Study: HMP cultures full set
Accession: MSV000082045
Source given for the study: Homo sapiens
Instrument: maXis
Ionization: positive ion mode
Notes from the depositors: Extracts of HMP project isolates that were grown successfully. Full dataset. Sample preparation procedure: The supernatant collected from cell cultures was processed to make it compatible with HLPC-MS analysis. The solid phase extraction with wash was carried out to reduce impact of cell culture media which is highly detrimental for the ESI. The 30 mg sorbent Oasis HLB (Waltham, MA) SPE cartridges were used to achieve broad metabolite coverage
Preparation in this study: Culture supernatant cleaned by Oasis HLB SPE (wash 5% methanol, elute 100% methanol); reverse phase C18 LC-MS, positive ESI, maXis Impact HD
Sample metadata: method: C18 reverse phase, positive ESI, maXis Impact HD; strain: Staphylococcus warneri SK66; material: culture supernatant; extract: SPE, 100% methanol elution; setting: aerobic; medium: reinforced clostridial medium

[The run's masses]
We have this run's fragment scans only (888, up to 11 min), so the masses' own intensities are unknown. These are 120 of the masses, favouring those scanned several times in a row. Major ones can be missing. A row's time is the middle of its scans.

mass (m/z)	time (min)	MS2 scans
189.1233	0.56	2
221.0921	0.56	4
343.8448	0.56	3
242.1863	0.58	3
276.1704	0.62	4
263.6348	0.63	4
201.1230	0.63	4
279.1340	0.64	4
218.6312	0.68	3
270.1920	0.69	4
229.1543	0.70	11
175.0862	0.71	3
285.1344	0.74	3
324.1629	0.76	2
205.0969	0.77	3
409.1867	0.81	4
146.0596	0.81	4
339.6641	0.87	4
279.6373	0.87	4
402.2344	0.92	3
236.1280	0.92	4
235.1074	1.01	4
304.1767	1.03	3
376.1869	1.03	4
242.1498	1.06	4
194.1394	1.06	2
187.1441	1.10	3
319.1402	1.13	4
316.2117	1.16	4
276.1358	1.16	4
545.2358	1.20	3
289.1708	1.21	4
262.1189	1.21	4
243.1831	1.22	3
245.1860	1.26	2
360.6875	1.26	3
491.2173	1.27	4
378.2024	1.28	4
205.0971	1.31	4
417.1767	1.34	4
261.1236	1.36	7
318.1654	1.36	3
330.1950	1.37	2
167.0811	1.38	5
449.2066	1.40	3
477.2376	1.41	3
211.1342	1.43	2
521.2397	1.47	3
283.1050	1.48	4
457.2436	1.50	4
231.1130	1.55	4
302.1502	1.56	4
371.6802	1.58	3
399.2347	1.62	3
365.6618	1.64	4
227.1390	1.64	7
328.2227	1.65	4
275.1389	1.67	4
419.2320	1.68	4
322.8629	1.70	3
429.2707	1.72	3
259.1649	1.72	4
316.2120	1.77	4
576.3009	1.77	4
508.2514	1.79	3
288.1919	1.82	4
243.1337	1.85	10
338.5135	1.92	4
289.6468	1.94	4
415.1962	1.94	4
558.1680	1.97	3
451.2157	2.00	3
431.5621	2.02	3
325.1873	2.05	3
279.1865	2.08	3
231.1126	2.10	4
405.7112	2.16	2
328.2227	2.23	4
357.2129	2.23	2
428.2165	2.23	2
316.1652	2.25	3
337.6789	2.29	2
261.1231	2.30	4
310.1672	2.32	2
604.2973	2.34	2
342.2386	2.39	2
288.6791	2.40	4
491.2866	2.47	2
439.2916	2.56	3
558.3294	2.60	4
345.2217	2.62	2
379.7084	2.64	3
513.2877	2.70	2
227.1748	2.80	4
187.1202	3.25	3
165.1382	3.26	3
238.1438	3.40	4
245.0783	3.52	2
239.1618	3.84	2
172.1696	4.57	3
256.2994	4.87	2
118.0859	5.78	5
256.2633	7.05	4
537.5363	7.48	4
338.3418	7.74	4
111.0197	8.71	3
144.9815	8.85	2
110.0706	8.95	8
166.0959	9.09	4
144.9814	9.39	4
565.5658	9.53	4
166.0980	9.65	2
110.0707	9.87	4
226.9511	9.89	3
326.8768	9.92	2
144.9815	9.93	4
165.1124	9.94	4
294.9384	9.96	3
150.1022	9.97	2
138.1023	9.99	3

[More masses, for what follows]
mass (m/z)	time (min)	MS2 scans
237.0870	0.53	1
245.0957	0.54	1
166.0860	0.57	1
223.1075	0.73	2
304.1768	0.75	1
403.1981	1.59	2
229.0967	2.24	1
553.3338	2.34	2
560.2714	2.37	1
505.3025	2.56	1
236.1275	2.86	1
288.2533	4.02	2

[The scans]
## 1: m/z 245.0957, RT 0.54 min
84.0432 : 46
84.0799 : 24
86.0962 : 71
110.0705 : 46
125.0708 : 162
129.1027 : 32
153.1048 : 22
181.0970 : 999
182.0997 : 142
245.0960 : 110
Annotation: Tentatively Cyclo(L-Pro-OMet), C[S+]([O-])CCC1NC(=O)C2CCCN2C1=O or a related isomer (C10H16N2O3S, [M+H]+). Class: Carboxylic acids and derivatives.
Assigned peaks: 84.0432 = C4H6NO+; 86.0962 = C5H12N+; 125.0708 = C6H9N2O+; 181.0970 = C9H13N2O2+ (loss of CH4OS); 245.0960 = C10H17N2O3S+ precursor

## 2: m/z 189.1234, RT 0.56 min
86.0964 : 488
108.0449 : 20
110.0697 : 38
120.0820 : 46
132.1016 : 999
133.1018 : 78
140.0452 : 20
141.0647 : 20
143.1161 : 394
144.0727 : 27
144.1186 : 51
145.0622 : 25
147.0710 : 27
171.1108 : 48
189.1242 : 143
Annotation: Level 2: Gly-Leu | C8H16N2O3 | [M+H]+ | NCC(=O)NC(CC(C)C)C(=O)O A positional isomer or stereoisomer could give the same spectrum. Compound class: Organic acids and derivatives > Carboxylic acids and derivatives.
Assigned peaks: 86.0964 = C5H12N+; 132.1016 = C6H14NO2+ (loss of C2H3NO); 189.1242 = C8H17N2O3+ precursor

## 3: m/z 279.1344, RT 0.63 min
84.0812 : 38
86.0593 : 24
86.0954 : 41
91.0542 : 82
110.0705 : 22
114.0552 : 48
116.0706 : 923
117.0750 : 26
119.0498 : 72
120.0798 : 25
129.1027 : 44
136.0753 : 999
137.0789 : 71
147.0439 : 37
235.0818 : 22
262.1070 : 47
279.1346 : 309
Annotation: [M+H]+, C14H18N2O4, NC(Cc1ccc(O)cc1)C(=O)N1CCCC1C(=O)O, tyrosyl-proline [level 2].
Assigned peaks: 84.0812 = C5H10N+; 86.0954 = C5H12N+; 91.0542 = C7H7+ benzyl/tropylium; 114.0552 = C5H8NO2+ (*N1CCCC1C(=O)O); 116.0706 = C5H10NO2+ (*N1CCCC1C(=O)O); 136.0753 = C8H10NO+ tyrosine immonium; 147.0439 = C9H7O2+; 262.1070 = C14H16NO4+ (loss of NH3); 279.1346 = C14H19N2O4+ precursor

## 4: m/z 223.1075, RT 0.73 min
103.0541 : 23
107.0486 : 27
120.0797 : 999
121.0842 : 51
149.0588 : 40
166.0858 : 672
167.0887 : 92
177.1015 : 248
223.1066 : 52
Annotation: Putatively Glycyl-L-phenylalanine (C11H14N2O3, [M+H]+): C(=O)(CN)NC(Cc1ccccc1)C(=O)O.
Assigned peaks: 103.0541 = C8H7+; 149.0588 = C9H9O2+ (*C(Cc1ccccc1)C(=O)O); 166.0858 = C9H12NO2+ (*NC(Cc1ccccc1)C(=O)O); 177.1015 = C10H13N2O+ (loss of CH2O2); 223.1066 = C11H15N2O3+ precursor

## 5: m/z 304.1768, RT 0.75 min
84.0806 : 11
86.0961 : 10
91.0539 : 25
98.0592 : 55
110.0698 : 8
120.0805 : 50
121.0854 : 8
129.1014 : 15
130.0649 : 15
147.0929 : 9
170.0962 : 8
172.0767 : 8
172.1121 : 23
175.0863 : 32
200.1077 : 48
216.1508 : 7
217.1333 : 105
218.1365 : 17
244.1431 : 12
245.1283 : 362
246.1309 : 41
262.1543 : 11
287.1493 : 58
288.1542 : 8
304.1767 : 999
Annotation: [M+H]+ of C15H21N5O2; probably N=C(N)NCCCC1NC(=O)C(Cc2ccccc2)NC1=O or a near isomer. Class: Carboxylic acids and derivatives.
Assigned peaks: 91.0539 = C7H7+; 98.0592 = C5H8NO+; 129.1014 = C6H13N2O+; 130.0649 = C9H8N+; 172.1121 = C12H14N+; 175.0863 = C10H11N2O+; 217.1333 = C13H17N2O+ (loss of C2H5N3O); 245.1283 = C14H17N2O2+ (loss of CH5N3); 287.1493 = C15H19N4O2+ (loss of NH3); 304.1767 = C15H22N5O2+ precursor

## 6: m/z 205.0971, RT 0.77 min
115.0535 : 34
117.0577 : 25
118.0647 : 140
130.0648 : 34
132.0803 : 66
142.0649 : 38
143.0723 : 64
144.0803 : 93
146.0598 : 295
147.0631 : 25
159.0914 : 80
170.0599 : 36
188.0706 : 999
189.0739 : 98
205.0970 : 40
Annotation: C11H12N2O2, seen as [M+H]+. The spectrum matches Tryptophan, NC(Cc1c[nH]c2ccccc12)C(=O)O (MSI level 2). Could also be O=C(O)CNCc1c[nH]c2ccccc12.
Assigned peaks: 115.0535 = C9H7+ (loss of C2H6N2O2); 118.0647 = C8H8N+ (loss of C3H5NO2); 130.0648 = C9H8N+ (loss of C2H5NO2); 132.0803 = C9H10N+ (loss of C2H3NO2); 142.0649 = C10H8N+ (loss of CH5NO2); 144.0803 = C10H10N+ (loss of CH3NO2); 146.0598 = C9H8NO+ (loss of C2H5NO); 159.0914 = C10H11N2+ (loss of CH2O2); 170.0599 = C11H8NO+ (loss of H2O + NH3); 188.0706 = C11H10NO2+ (loss of NH3); 205.0970 = C11H13N2O2+ precursor

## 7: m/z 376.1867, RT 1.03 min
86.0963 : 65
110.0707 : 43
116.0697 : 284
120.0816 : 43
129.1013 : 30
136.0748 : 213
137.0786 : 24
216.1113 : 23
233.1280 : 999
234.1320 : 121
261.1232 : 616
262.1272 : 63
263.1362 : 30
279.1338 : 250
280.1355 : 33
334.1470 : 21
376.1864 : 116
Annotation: [M+H]+ of C19H25N3O5; probably Pro-Tyr-Pro, O=C(NC(Cc1ccc(O)cc1)C(=O)N1CCCC1C(=O)O)C1CCCN1 or a near isomer.
Assigned peaks: 86.0963 = C5H12N+; 110.0707 = C5H8N3+; 116.0697 = C5H10NO2+; 136.0748 = C8H10NO+; 233.1280 = C13H17N2O2+; 261.1232 = C14H17N2O3+; 279.1338 = C14H19N2O4+ (loss of C5H7NO); 376.1864 = C19H26N3O5+ precursor

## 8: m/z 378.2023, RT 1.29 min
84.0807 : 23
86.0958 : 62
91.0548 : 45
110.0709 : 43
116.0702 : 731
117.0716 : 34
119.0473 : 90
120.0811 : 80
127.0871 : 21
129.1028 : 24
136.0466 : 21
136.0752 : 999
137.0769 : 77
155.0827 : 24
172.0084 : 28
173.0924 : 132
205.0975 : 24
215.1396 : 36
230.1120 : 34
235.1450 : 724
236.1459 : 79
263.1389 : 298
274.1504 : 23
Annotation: Tentatively Tyr-Val-Pro, CC(C)C(NC(=O)C(N)Cc1ccc(O)cc1)C(=O)N1CCCC1C(=O)O or a related isomer (C19H27N3O5, [M+H]+). Class: Carboxylic acids and derivatives.
Assigned peaks: 86.0958 = C5H12N+; 91.0548 = C7H7+; 110.0709 = C5H8N3+; 116.0702 = C5H10NO2+; 136.0752 = C8H10NO+; 173.0924 = C7H13N2O3+; 263.1389 = C14H19N2O3+

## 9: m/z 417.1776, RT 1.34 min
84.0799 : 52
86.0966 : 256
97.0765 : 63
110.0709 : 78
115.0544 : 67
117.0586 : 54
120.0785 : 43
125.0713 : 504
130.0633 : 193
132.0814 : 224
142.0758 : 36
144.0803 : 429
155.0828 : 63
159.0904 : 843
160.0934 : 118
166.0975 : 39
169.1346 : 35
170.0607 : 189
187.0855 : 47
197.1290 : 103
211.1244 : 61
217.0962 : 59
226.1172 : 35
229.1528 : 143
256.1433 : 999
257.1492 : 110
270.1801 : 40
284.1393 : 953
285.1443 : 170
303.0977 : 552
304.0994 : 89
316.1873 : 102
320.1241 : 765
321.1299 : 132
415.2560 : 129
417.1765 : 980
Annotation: [M+H]+ of C20H24N4O6; probably O=C(O)CC(NC(=O)C(Cc1c[nH]c2ccccc12)NC(=O)C1CCCN1)C(=O)O or a near isomer.
Assigned peaks: 84.0799 = C5H10N+; 86.0966 = C5H12N+; 97.0765 = C5H9N2+; 110.0709 = C5H8N3+; 115.0544 = C9H7+; 125.0713 = C6H9N2O+; 144.0803 = C10H10N+; 159.0904 = C10H11N2+; 187.0855 = C11H11N2O+; 217.0962 = C12H13N2O2+; 256.1433 = C15H18N3O+; 284.1393 = C16H18N3O2+; 316.1873 = C17H24N4O2+•; 417.1765 = C20H25N4O6+ precursor

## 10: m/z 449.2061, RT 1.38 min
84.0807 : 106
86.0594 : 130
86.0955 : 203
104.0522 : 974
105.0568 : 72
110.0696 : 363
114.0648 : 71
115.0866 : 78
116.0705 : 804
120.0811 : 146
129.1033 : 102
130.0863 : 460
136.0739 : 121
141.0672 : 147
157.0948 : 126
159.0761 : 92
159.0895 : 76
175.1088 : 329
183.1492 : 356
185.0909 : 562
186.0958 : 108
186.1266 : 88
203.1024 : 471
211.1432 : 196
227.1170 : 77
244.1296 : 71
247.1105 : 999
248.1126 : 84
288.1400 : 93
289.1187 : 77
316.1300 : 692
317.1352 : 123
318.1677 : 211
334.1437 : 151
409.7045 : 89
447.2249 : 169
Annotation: [M+H]+ of C18H32N4O7S; probably CSCCC(NC(=O)C(NC(=O)C(N)C(C)O)C(C)O)C(=O)N1CCCC1C(=O)O or a near isomer. Class: Carboxylic acids and derivatives.
Assigned peaks: 84.0807 = C5H10N+; 86.0594 = C4H8NO+; 86.0955 = C5H12N+; 104.0522 = C4H10NS+; 115.0866 = C5H11N2O+; 116.0705 = C5H10NO2+; 130.0863 = C6H12NO2+; 136.0739 = C6H8N4+•; 159.0761 = C6H11N2O3+; 175.1088 = C10H13N3+•; 183.1492 = C10H19N2O+; 185.0909 = C8H13N2O3+; 186.1266 = C13H16N+; 203.1024 = C8H15N2O4+; 211.1432 = C11H19N2O2+; 247.1105 = C10H19N2O3S+; 288.1400 = C17H22NOS+; 318.1677 = C16H22N4O3+•

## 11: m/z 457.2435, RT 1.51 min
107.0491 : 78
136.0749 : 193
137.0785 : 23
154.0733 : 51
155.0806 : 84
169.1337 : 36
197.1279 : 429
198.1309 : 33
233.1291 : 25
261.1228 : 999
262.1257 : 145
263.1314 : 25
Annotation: Tentatively Mabetailiamide, CC(C)C1NC(=O)C2CCCN2C(=O)C(Cc2ccc(O)cc2)NC(=O)C2CCCN2C1=O or a related isomer (C24H32N4O5, [M+H]+).
Assigned peaks: 107.0491 = C7H7O+; 136.0749 = C8H10NO+; 155.0806 = C7H11N2O2+; 197.1279 = C10H17N2O2+; 261.1228 = C14H17N2O3+

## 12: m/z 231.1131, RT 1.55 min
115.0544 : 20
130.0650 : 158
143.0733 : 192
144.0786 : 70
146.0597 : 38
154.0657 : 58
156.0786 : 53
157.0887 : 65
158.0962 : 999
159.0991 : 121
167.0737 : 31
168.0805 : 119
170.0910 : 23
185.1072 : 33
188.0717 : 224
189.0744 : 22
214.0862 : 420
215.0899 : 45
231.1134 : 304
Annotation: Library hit: Tetrahydroharman-3-carboxylic acid; C13H14N2O2; [M+H]+; CC1NC(C(=O)O)Cc2c1[nH]c1ccccc21.
Assigned peaks: 115.0544 = C9H7+; 130.0650 = C9H8N+ indolylmethyl (quinolinium); 143.0733 = C10H9N+•; 146.0597 = C9H8NO+ (loss of C4H7NO); 158.0962 = C11H12N+ (loss of C2H3NO2); 168.0805 = C12H10N+ (loss of CH5NO2); 185.1072 = C12H13N2+ (loss of CH2O2); 214.0862 = C13H12NO2+ (loss of NH3); 231.1134 = C13H15N2O2+ precursor

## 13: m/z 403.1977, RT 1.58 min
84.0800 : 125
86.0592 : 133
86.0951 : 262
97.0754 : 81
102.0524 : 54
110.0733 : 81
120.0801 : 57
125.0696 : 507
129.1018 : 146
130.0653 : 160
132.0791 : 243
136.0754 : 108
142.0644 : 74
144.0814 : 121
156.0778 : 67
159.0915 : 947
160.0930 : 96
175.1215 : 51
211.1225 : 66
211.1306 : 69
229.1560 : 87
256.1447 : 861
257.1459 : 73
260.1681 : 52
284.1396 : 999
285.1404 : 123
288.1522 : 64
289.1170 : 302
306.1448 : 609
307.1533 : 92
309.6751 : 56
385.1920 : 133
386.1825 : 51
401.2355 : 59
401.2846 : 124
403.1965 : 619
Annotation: Tentatively CC(O)C(NC(=O)C(Cc1c[nH]c2ccccc12)NC(=O)C1CCCN1)C(=O)O or a related isomer (C20H26N4O5, [M+H]+). Class: Carboxylic acids and derivatives.
Assigned peaks: 84.0800 = C5H10N+; 86.0592 = C4H8NO+; 86.0951 = C5H12N+; 97.0754 = C5H9N2+; 125.0696 = C6H9N2O+; 129.1018 = C6H13N2O+; 130.0653 = C9H8N+; 136.0754 = C8H10NO+; 142.0644 = C10H8N+; 159.0915 = C10H11N2+; 175.1215 = C11H15N2+; 211.1225 = C14H15N2+; 256.1447 = C17H20O2+•; 284.1396 = C18H20O3+•; 289.1170 = C15H17N2O4+; 403.1965 = C20H27N4O5+ precursor

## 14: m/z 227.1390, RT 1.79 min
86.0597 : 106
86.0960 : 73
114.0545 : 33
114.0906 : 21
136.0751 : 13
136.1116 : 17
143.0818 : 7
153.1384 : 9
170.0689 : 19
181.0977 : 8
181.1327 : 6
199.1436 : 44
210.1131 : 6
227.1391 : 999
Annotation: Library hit: cyclo(L-Leu-L-4-Hyp); C11H18N2O3; [M+H]+; CC(C)CC1NC(=O)C2CC(O)CN2C1=O. A positional isomer or stereoisomer could give the same spectrum. (Organic acids and derivatives > Carboxylic acids and derivatives).
Assigned peaks: 86.0597 = C4H8NO+; 86.0960 = C5H12N+; 114.0545 = C5H8NO2+; 114.0906 = C6H12NO+; 136.1116 = C9H14N+ (loss of C2H5NO3); 143.0818 = C6H11N2O2+ (loss of C5H8O); 153.1384 = C9H17N2+ (loss of C2H2O3); 181.1327 = C10H17N2O+ (loss of CH2O2); 199.1436 = C10H19N2O2+ (loss of CO); 227.1391 = C11H19N2O3+ precursor

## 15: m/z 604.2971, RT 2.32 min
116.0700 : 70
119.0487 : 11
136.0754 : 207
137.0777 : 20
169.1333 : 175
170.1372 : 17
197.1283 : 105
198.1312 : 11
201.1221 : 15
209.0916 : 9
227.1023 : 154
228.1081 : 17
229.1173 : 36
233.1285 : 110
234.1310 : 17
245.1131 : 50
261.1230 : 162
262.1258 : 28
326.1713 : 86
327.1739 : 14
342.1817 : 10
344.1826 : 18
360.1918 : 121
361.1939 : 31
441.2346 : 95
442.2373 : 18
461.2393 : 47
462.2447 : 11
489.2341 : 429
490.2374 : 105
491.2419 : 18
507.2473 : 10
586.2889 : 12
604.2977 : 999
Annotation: [M+H]+ of C29H41N5O9; probably beta-casochemotide-1, CC(C)C(NC(=O)C1CCCN1C(=O)C(N)Cc1ccc(O)cc1)C(=O)NC(CCC(=O)O)C(=O)N1CCCC1C(=O)O or a near isomer. Class: Polypeptides.
Assigned peaks: 116.0700 = C5H10NO2+; 136.0754 = C8H10NO+; 169.1333 = C9H17N2O+; 197.1283 = C10H17N2O2+; 227.1023 = C10H15N2O4+; 229.1173 = C10H17N2O4+; 233.1285 = C13H17N2O2+; 245.1131 = C10H17N2O5+; 261.1230 = C14H17N2O3+; 326.1713 = C17H26O6+•; 604.2977 = C29H42N5O9+ precursor

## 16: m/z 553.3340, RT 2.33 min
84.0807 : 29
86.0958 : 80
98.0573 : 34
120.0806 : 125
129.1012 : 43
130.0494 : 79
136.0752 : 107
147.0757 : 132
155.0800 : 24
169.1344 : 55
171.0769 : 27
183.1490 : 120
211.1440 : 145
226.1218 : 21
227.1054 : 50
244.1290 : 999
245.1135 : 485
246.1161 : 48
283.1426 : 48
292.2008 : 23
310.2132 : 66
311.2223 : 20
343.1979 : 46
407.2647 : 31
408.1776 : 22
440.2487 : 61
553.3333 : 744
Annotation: Tentatively CC(C)CC(N)C(=O)N1CCCC1C(=O)NC(C(=O)N1CCCC1C(=O)NC(CCC(N)=O)C(=O)O)C(C)C or a related isomer (C26H44N6O7, [M+H]+).
Assigned peaks: 86.0958 = C5H12N+; 129.1012 = C6H13N2O+; 130.0494 = C5H8NO3+; 136.0752 = C8H10NO+; 147.0757 = C5H11N2O3+; 183.1490 = C10H19N2O+; 211.1440 = C11H19N2O2+; 227.1054 = C15H15O2+; 244.1290 = C10H18N3O4+; 245.1135 = C11H13N6O+; 283.1426 = C17H19N2O2+; 440.2487 = C20H34N5O6+; 553.3333 = C26H45N6O7+ precursor

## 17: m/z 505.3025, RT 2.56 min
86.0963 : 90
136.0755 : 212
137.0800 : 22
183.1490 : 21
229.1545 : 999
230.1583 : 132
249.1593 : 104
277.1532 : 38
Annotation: Tentatively CCC(C)C(NC(=O)C1CCCN1C(=O)C(NC(=O)C(N)Cc1ccc(O)cc1)C(C)CC)C(=O)O or a related isomer (C26H40N4O6, [M+H]+). Class: Polypeptides.
Assigned peaks: 86.0963 = C5H12N+; 136.0755 = C8H10NO+; 229.1545 = C11H21N2O3+; 249.1593 = C14H21N2O2+
Ranked candidates for C26H40N4O6 [M+H]+: CCC(C)C(NC(=O)C1CCCN1C(=O)C(NC(=O)C(N)Cc1ccc(O)cc1)C(C)CC)C(=O)O (38%); CCC(C)C(NC(=O)C1CCCN1C(=O)C(CC(C)C)NC(=O)C(N)Cc1ccc(O)cc1)C(=O)O (in silico) (3%); CCC(C)C(NC(=O)C(N)Cc1ccc(O)cc1)C(=O)N1CCCC1C(=O)NC(CC(C)C)C(=O)O (in silico) (3%); not listed (56%)

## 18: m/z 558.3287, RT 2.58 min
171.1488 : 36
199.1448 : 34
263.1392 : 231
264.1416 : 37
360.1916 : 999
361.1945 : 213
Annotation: [M+H]+ of C29H43N5O6; probably CC(C)C(N)C(=O)NC(C(=O)N1CCCC1C(=O)N1CCCC1C(=O)NC(Cc1ccccc1)C(=O)O)C(C)C or a near isomer. Class: Polypeptides.

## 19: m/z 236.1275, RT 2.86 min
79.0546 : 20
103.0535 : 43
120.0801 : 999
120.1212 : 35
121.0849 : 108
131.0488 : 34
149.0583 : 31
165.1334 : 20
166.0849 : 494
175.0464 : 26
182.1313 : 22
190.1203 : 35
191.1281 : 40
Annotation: [M+H]+, C13H17NO3, CCCC(=O)NC(Cc1ccccc1)C(=O)O, Phe-C4:0 [level 2].
Assigned peaks: 103.0535 = C8H7+; 131.0488 = C9H7O+; 149.0583 = C9H9O2+ (*C(Cc1ccccc1)C(=O)O); 166.0849 = C9H12NO2+ (*NC(Cc1ccccc1)C(=O)O)

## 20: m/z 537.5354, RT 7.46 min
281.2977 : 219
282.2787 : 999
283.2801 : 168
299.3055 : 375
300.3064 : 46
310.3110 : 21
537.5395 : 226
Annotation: Tentatively N-[2-(hexadecanoylamino)ethyl]hexadecanamide, CCCCCCCCCCCCCCCC(=O)NCCNC(=O)CCCCCCCCCCCCCCC or a related isomer (C34H68N2O2, [M+H]+). Class: Fatty Acyls. A better scan would help confirm this.
Assigned peaks: 282.2787 = C18H36NO+; 299.3055 = C18H39N2O+; 537.5395 = C34H69N2O2+ precursor

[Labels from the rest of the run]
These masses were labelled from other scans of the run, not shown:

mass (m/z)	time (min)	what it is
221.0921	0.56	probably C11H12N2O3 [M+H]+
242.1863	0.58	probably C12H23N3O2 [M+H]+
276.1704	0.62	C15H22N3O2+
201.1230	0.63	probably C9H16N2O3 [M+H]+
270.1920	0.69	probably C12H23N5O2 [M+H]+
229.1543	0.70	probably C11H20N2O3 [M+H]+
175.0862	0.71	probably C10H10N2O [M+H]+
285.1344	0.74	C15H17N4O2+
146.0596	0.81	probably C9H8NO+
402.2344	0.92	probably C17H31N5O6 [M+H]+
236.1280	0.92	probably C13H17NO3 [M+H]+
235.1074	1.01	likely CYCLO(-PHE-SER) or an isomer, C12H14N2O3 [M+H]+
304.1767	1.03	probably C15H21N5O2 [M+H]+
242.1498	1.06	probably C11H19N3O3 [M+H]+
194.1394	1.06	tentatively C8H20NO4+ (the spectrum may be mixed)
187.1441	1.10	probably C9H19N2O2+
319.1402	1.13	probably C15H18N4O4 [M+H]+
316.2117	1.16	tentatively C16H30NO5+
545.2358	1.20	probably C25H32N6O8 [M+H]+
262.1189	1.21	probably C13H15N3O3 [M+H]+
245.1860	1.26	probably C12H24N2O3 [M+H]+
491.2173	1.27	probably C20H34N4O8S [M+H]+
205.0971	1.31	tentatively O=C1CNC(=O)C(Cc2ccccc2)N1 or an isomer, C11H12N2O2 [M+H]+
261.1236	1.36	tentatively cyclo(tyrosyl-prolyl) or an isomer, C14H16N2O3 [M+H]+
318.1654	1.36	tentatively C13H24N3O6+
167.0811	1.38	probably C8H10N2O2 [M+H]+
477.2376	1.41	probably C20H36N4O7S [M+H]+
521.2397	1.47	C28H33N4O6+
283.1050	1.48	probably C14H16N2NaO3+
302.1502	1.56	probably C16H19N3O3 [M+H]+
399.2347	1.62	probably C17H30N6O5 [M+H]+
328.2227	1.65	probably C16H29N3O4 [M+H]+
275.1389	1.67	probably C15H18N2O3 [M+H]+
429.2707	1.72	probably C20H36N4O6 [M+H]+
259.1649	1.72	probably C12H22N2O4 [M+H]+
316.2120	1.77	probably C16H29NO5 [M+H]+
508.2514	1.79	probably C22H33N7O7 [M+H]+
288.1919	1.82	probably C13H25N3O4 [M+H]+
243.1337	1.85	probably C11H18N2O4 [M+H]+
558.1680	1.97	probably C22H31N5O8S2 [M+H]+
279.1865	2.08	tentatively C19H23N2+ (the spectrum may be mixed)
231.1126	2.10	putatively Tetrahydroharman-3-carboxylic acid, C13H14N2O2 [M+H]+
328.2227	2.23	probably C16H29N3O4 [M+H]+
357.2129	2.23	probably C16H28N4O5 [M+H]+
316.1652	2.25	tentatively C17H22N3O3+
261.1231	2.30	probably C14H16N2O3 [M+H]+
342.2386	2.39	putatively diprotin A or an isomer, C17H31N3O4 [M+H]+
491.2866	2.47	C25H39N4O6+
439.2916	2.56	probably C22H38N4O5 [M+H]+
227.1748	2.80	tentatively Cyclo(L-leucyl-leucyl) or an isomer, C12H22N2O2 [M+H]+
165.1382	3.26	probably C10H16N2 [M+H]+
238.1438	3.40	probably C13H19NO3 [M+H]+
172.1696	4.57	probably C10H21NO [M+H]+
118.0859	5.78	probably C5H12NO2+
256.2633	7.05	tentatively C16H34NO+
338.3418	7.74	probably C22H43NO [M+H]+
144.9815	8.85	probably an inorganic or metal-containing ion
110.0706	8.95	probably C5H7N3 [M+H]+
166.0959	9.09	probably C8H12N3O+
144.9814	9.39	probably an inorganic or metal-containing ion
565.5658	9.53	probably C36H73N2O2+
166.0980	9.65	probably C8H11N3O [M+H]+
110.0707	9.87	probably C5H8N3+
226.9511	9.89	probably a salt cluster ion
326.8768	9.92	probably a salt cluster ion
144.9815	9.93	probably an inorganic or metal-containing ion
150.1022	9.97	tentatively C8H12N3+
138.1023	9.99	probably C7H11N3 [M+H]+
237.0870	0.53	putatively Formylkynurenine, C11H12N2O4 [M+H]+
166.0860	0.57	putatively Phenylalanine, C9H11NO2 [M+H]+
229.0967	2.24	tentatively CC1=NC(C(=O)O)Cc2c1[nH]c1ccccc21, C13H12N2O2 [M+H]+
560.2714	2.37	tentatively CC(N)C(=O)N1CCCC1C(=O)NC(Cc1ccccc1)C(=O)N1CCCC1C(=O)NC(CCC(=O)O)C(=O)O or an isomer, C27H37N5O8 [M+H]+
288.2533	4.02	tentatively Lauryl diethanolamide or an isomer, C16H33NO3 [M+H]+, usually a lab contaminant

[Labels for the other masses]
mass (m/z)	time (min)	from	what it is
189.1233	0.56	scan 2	putatively Gly-Leu or an isomer, C8H16N2O3 [M+H]+
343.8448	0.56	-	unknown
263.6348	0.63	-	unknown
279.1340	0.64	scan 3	putatively tyrosyl-proline, C14H18N2O4 [M+H]+
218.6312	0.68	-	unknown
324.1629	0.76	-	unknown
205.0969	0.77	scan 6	putatively Tryptophan or an isomer, C11H12N2O2 [M+H]+
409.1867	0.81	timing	probably [2M+H]+ of the molecule that gives 205.0969 (putatively Tryptophan or an isomer)
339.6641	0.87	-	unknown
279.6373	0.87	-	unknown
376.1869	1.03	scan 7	likely Pro-Tyr-Pro or an isomer, C19H25N3O5 [M+H]+
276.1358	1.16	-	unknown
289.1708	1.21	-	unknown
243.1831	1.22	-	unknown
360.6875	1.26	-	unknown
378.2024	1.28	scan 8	tentatively Tyr-Val-Pro or an isomer, C19H27N3O5 [M+H]+
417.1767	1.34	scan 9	likely O=C(O)CC(NC(=O)C(Cc1c[nH]c2ccccc12)NC(=O)C1CCCN1)C(=O)O or an isomer, C20H24N4O6 [M+H]+
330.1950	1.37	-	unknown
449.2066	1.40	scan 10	likely CSCCC(NC(=O)C(NC(=O)C(N)C(C)O)C(C)O)C(=O)N1CCCC1C(=O)O or an isomer, C18H32N4O7S [M+H]+
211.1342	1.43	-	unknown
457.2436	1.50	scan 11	tentatively Mabetailiamide or an isomer, C24H32N4O5 [M+H]+
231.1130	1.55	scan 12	putatively Tetrahydroharman-3-carboxylic acid, C13H14N2O2 [M+H]+
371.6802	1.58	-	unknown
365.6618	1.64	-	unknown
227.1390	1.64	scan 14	putatively cyclo(L-Leu-L-4-Hyp) or an isomer, C11H18N2O3 [M+H]+
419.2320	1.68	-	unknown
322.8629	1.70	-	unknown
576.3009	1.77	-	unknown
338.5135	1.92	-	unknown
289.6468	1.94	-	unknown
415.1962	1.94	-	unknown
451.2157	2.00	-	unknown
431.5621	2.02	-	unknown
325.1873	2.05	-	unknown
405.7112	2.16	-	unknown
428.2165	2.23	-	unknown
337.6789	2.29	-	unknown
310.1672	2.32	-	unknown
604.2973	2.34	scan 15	likely beta-casochemotide-1 or an isomer, C29H41N5O9 [M+H]+
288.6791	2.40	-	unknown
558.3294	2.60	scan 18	likely CC(C)C(N)C(=O)NC(C(=O)N1CCCC1C(=O)N1CCCC1C(=O)NC(Cc1ccccc1)C(=O)O)C(C)C or an isomer, C29H43N5O6 [M+H]+
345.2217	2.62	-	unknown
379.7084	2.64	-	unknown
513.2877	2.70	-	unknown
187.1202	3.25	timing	probably [M+Na]+ of the molecule that gives 165.1382 (C10H16N2)
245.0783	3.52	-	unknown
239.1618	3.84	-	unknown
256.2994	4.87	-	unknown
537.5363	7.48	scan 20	tentatively N-[2-(hexadecanoylamino)ethyl]hexadecanamide or an isomer, C34H68N2O2 [M+H]+, usually a lab contaminant
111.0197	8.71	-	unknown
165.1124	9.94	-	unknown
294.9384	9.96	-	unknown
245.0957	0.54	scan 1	tentatively Cyclo(L-Pro-OMet) or an isomer, C10H16N2O3S [M+H]+
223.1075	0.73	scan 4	putatively Glycyl-L-phenylalanine, C11H14N2O3 [M+H]+
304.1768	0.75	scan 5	likely N=C(N)NCCCC1NC(=O)C(Cc2ccccc2)NC1=O or an isomer, C15H21N5O2 [M+H]+
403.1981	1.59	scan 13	tentatively CC(O)C(NC(=O)C(Cc1c[nH]c2ccccc12)NC(=O)C1CCCN1)C(=O)O or an isomer, C20H26N4O5 [M+H]+
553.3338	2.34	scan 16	tentatively CC(C)CC(N)C(=O)N1CCCC1C(=O)NC(C(=O)N1CCCC1C(=O)NC(CCC(N)=O)C(=O)O)C(C)C or an isomer, C26H44N6O7 [M+H]+
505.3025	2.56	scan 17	tentatively CCC(C)C(NC(=O)C1CCCN1C(=O)C(NC(=O)C(N)Cc1ccc(O)cc1)C(C)CC)C(=O)O or an isomer, C26H40N4O6 [M+H]+
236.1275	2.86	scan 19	putatively Phe-C4:0, C13H17NO3 [M+H]+

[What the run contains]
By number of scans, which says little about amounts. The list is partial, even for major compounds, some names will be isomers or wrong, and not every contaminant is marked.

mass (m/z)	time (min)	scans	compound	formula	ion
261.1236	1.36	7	tentatively cyclo(tyrosyl-prolyl) or an isomer	C14H16N2O3	[M+H]+
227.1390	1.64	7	putatively cyclo(L-Leu-L-4-Hyp) or an isomer	C11H18N2O3	[M+H]+
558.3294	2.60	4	likely CC(C)C(N)C(=O)NC(C(=O)N1CCCC1C(=O)N1CCCC1C(=O)NC(Cc1ccccc1)C(=O)O)C(C)C or an isomer	C29H43N5O6	[M+H]+
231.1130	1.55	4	putatively Tetrahydroharman-3-carboxylic acid	C13H14N2O2	[M+H]+
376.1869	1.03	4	likely Pro-Tyr-Pro or an isomer	C19H25N3O5	[M+H]+
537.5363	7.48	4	tentatively N-[2-(hexadecanoylamino)ethyl]hexadecanamide or an isomer, usually a lab contaminant	C34H68N2O2	[M+H]+
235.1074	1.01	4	likely CYCLO(-PHE-SER) or an isomer	C12H14N2O3	[M+H]+
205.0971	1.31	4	tentatively O=C1CNC(=O)C(Cc2ccccc2)N1 or an isomer	C11H12N2O2	[M+H]+
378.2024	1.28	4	tentatively Tyr-Val-Pro or an isomer	C19H27N3O5	[M+H]+
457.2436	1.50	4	tentatively Mabetailiamide or an isomer	C24H32N4O5	[M+H]+
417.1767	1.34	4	likely O=C(O)CC(NC(=O)C(Cc1c[nH]c2ccccc12)NC(=O)C1CCCN1)C(=O)O or an isomer	C20H24N4O6	[M+H]+
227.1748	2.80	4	tentatively Cyclo(L-leucyl-leucyl) or an isomer	C12H22N2O2	[M+H]+
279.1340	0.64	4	putatively tyrosyl-proline	C14H18N2O4	[M+H]+
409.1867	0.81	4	putatively Tryptophan or an isomer	C11H12N2O2	probably [2M+H]+
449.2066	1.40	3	likely CSCCC(NC(=O)C(NC(=O)C(N)C(C)O)C(C)O)C(=O)N1CCCC1C(=O)O or an isomer	C18H32N4O7S	[M+H]+
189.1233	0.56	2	putatively Gly-Leu or an isomer	C8H16N2O3	[M+H]+
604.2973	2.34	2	likely beta-casochemotide-1 or an isomer	C29H41N5O9	[M+H]+
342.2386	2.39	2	putatively diprotin A or an isomer	C17H31N3O4	[M+H]+
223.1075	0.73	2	putatively Glycyl-L-phenylalanine	C11H14N2O3	[M+H]+
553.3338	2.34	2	tentatively CC(C)CC(N)C(=O)N1CCCC1C(=O)NC(C(=O)N1CCCC1C(=O)NC(CCC(N)=O)C(=O)O)C(C)C or an isomer	C26H44N6O7	[M+H]+
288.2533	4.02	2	tentatively Lauryl diethanolamide or an isomer, usually a lab contaminant	C16H33NO3	[M+H]+
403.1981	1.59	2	tentatively CC(O)C(NC(=O)C(Cc1c[nH]c2ccccc12)NC(=O)C1CCCN1)C(=O)O or an isomer	C20H26N4O5	[M+H]+
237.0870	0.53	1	putatively Formylkynurenine	C11H12N2O4	[M+H]+
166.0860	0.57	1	putatively Phenylalanine	C9H11NO2	[M+H]+
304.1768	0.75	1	likely N=C(N)NCCCC1NC(=O)C(Cc2ccccc2)NC1=O or an isomer	C15H21N5O2	[M+H]+
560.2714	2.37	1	tentatively CC(N)C(=O)N1CCCC1C(=O)NC(Cc1ccccc1)C(=O)N1CCCC1C(=O)NC(CCC(=O)O)C(=O)O or an isomer	C27H37N5O8	[M+H]+
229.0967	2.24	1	tentatively CC1=NC(C(=O)O)Cc2c1[nH]c1ccccc21	C13H12N2O2	[M+H]+
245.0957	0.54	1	tentatively Cyclo(L-Pro-OMet) or an isomer	C10H16N2O3S	[M+H]+
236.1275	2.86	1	putatively Phe-C4:0	C13H17NO3	[M+H]+
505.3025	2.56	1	tentatively CCC(C)C(NC(=O)C1CCCN1C(=O)C(NC(=O)C(N)Cc1ccc(O)cc1)C(C)CC)C(=O)O or an isomer	C26H40N4O6	[M+H]+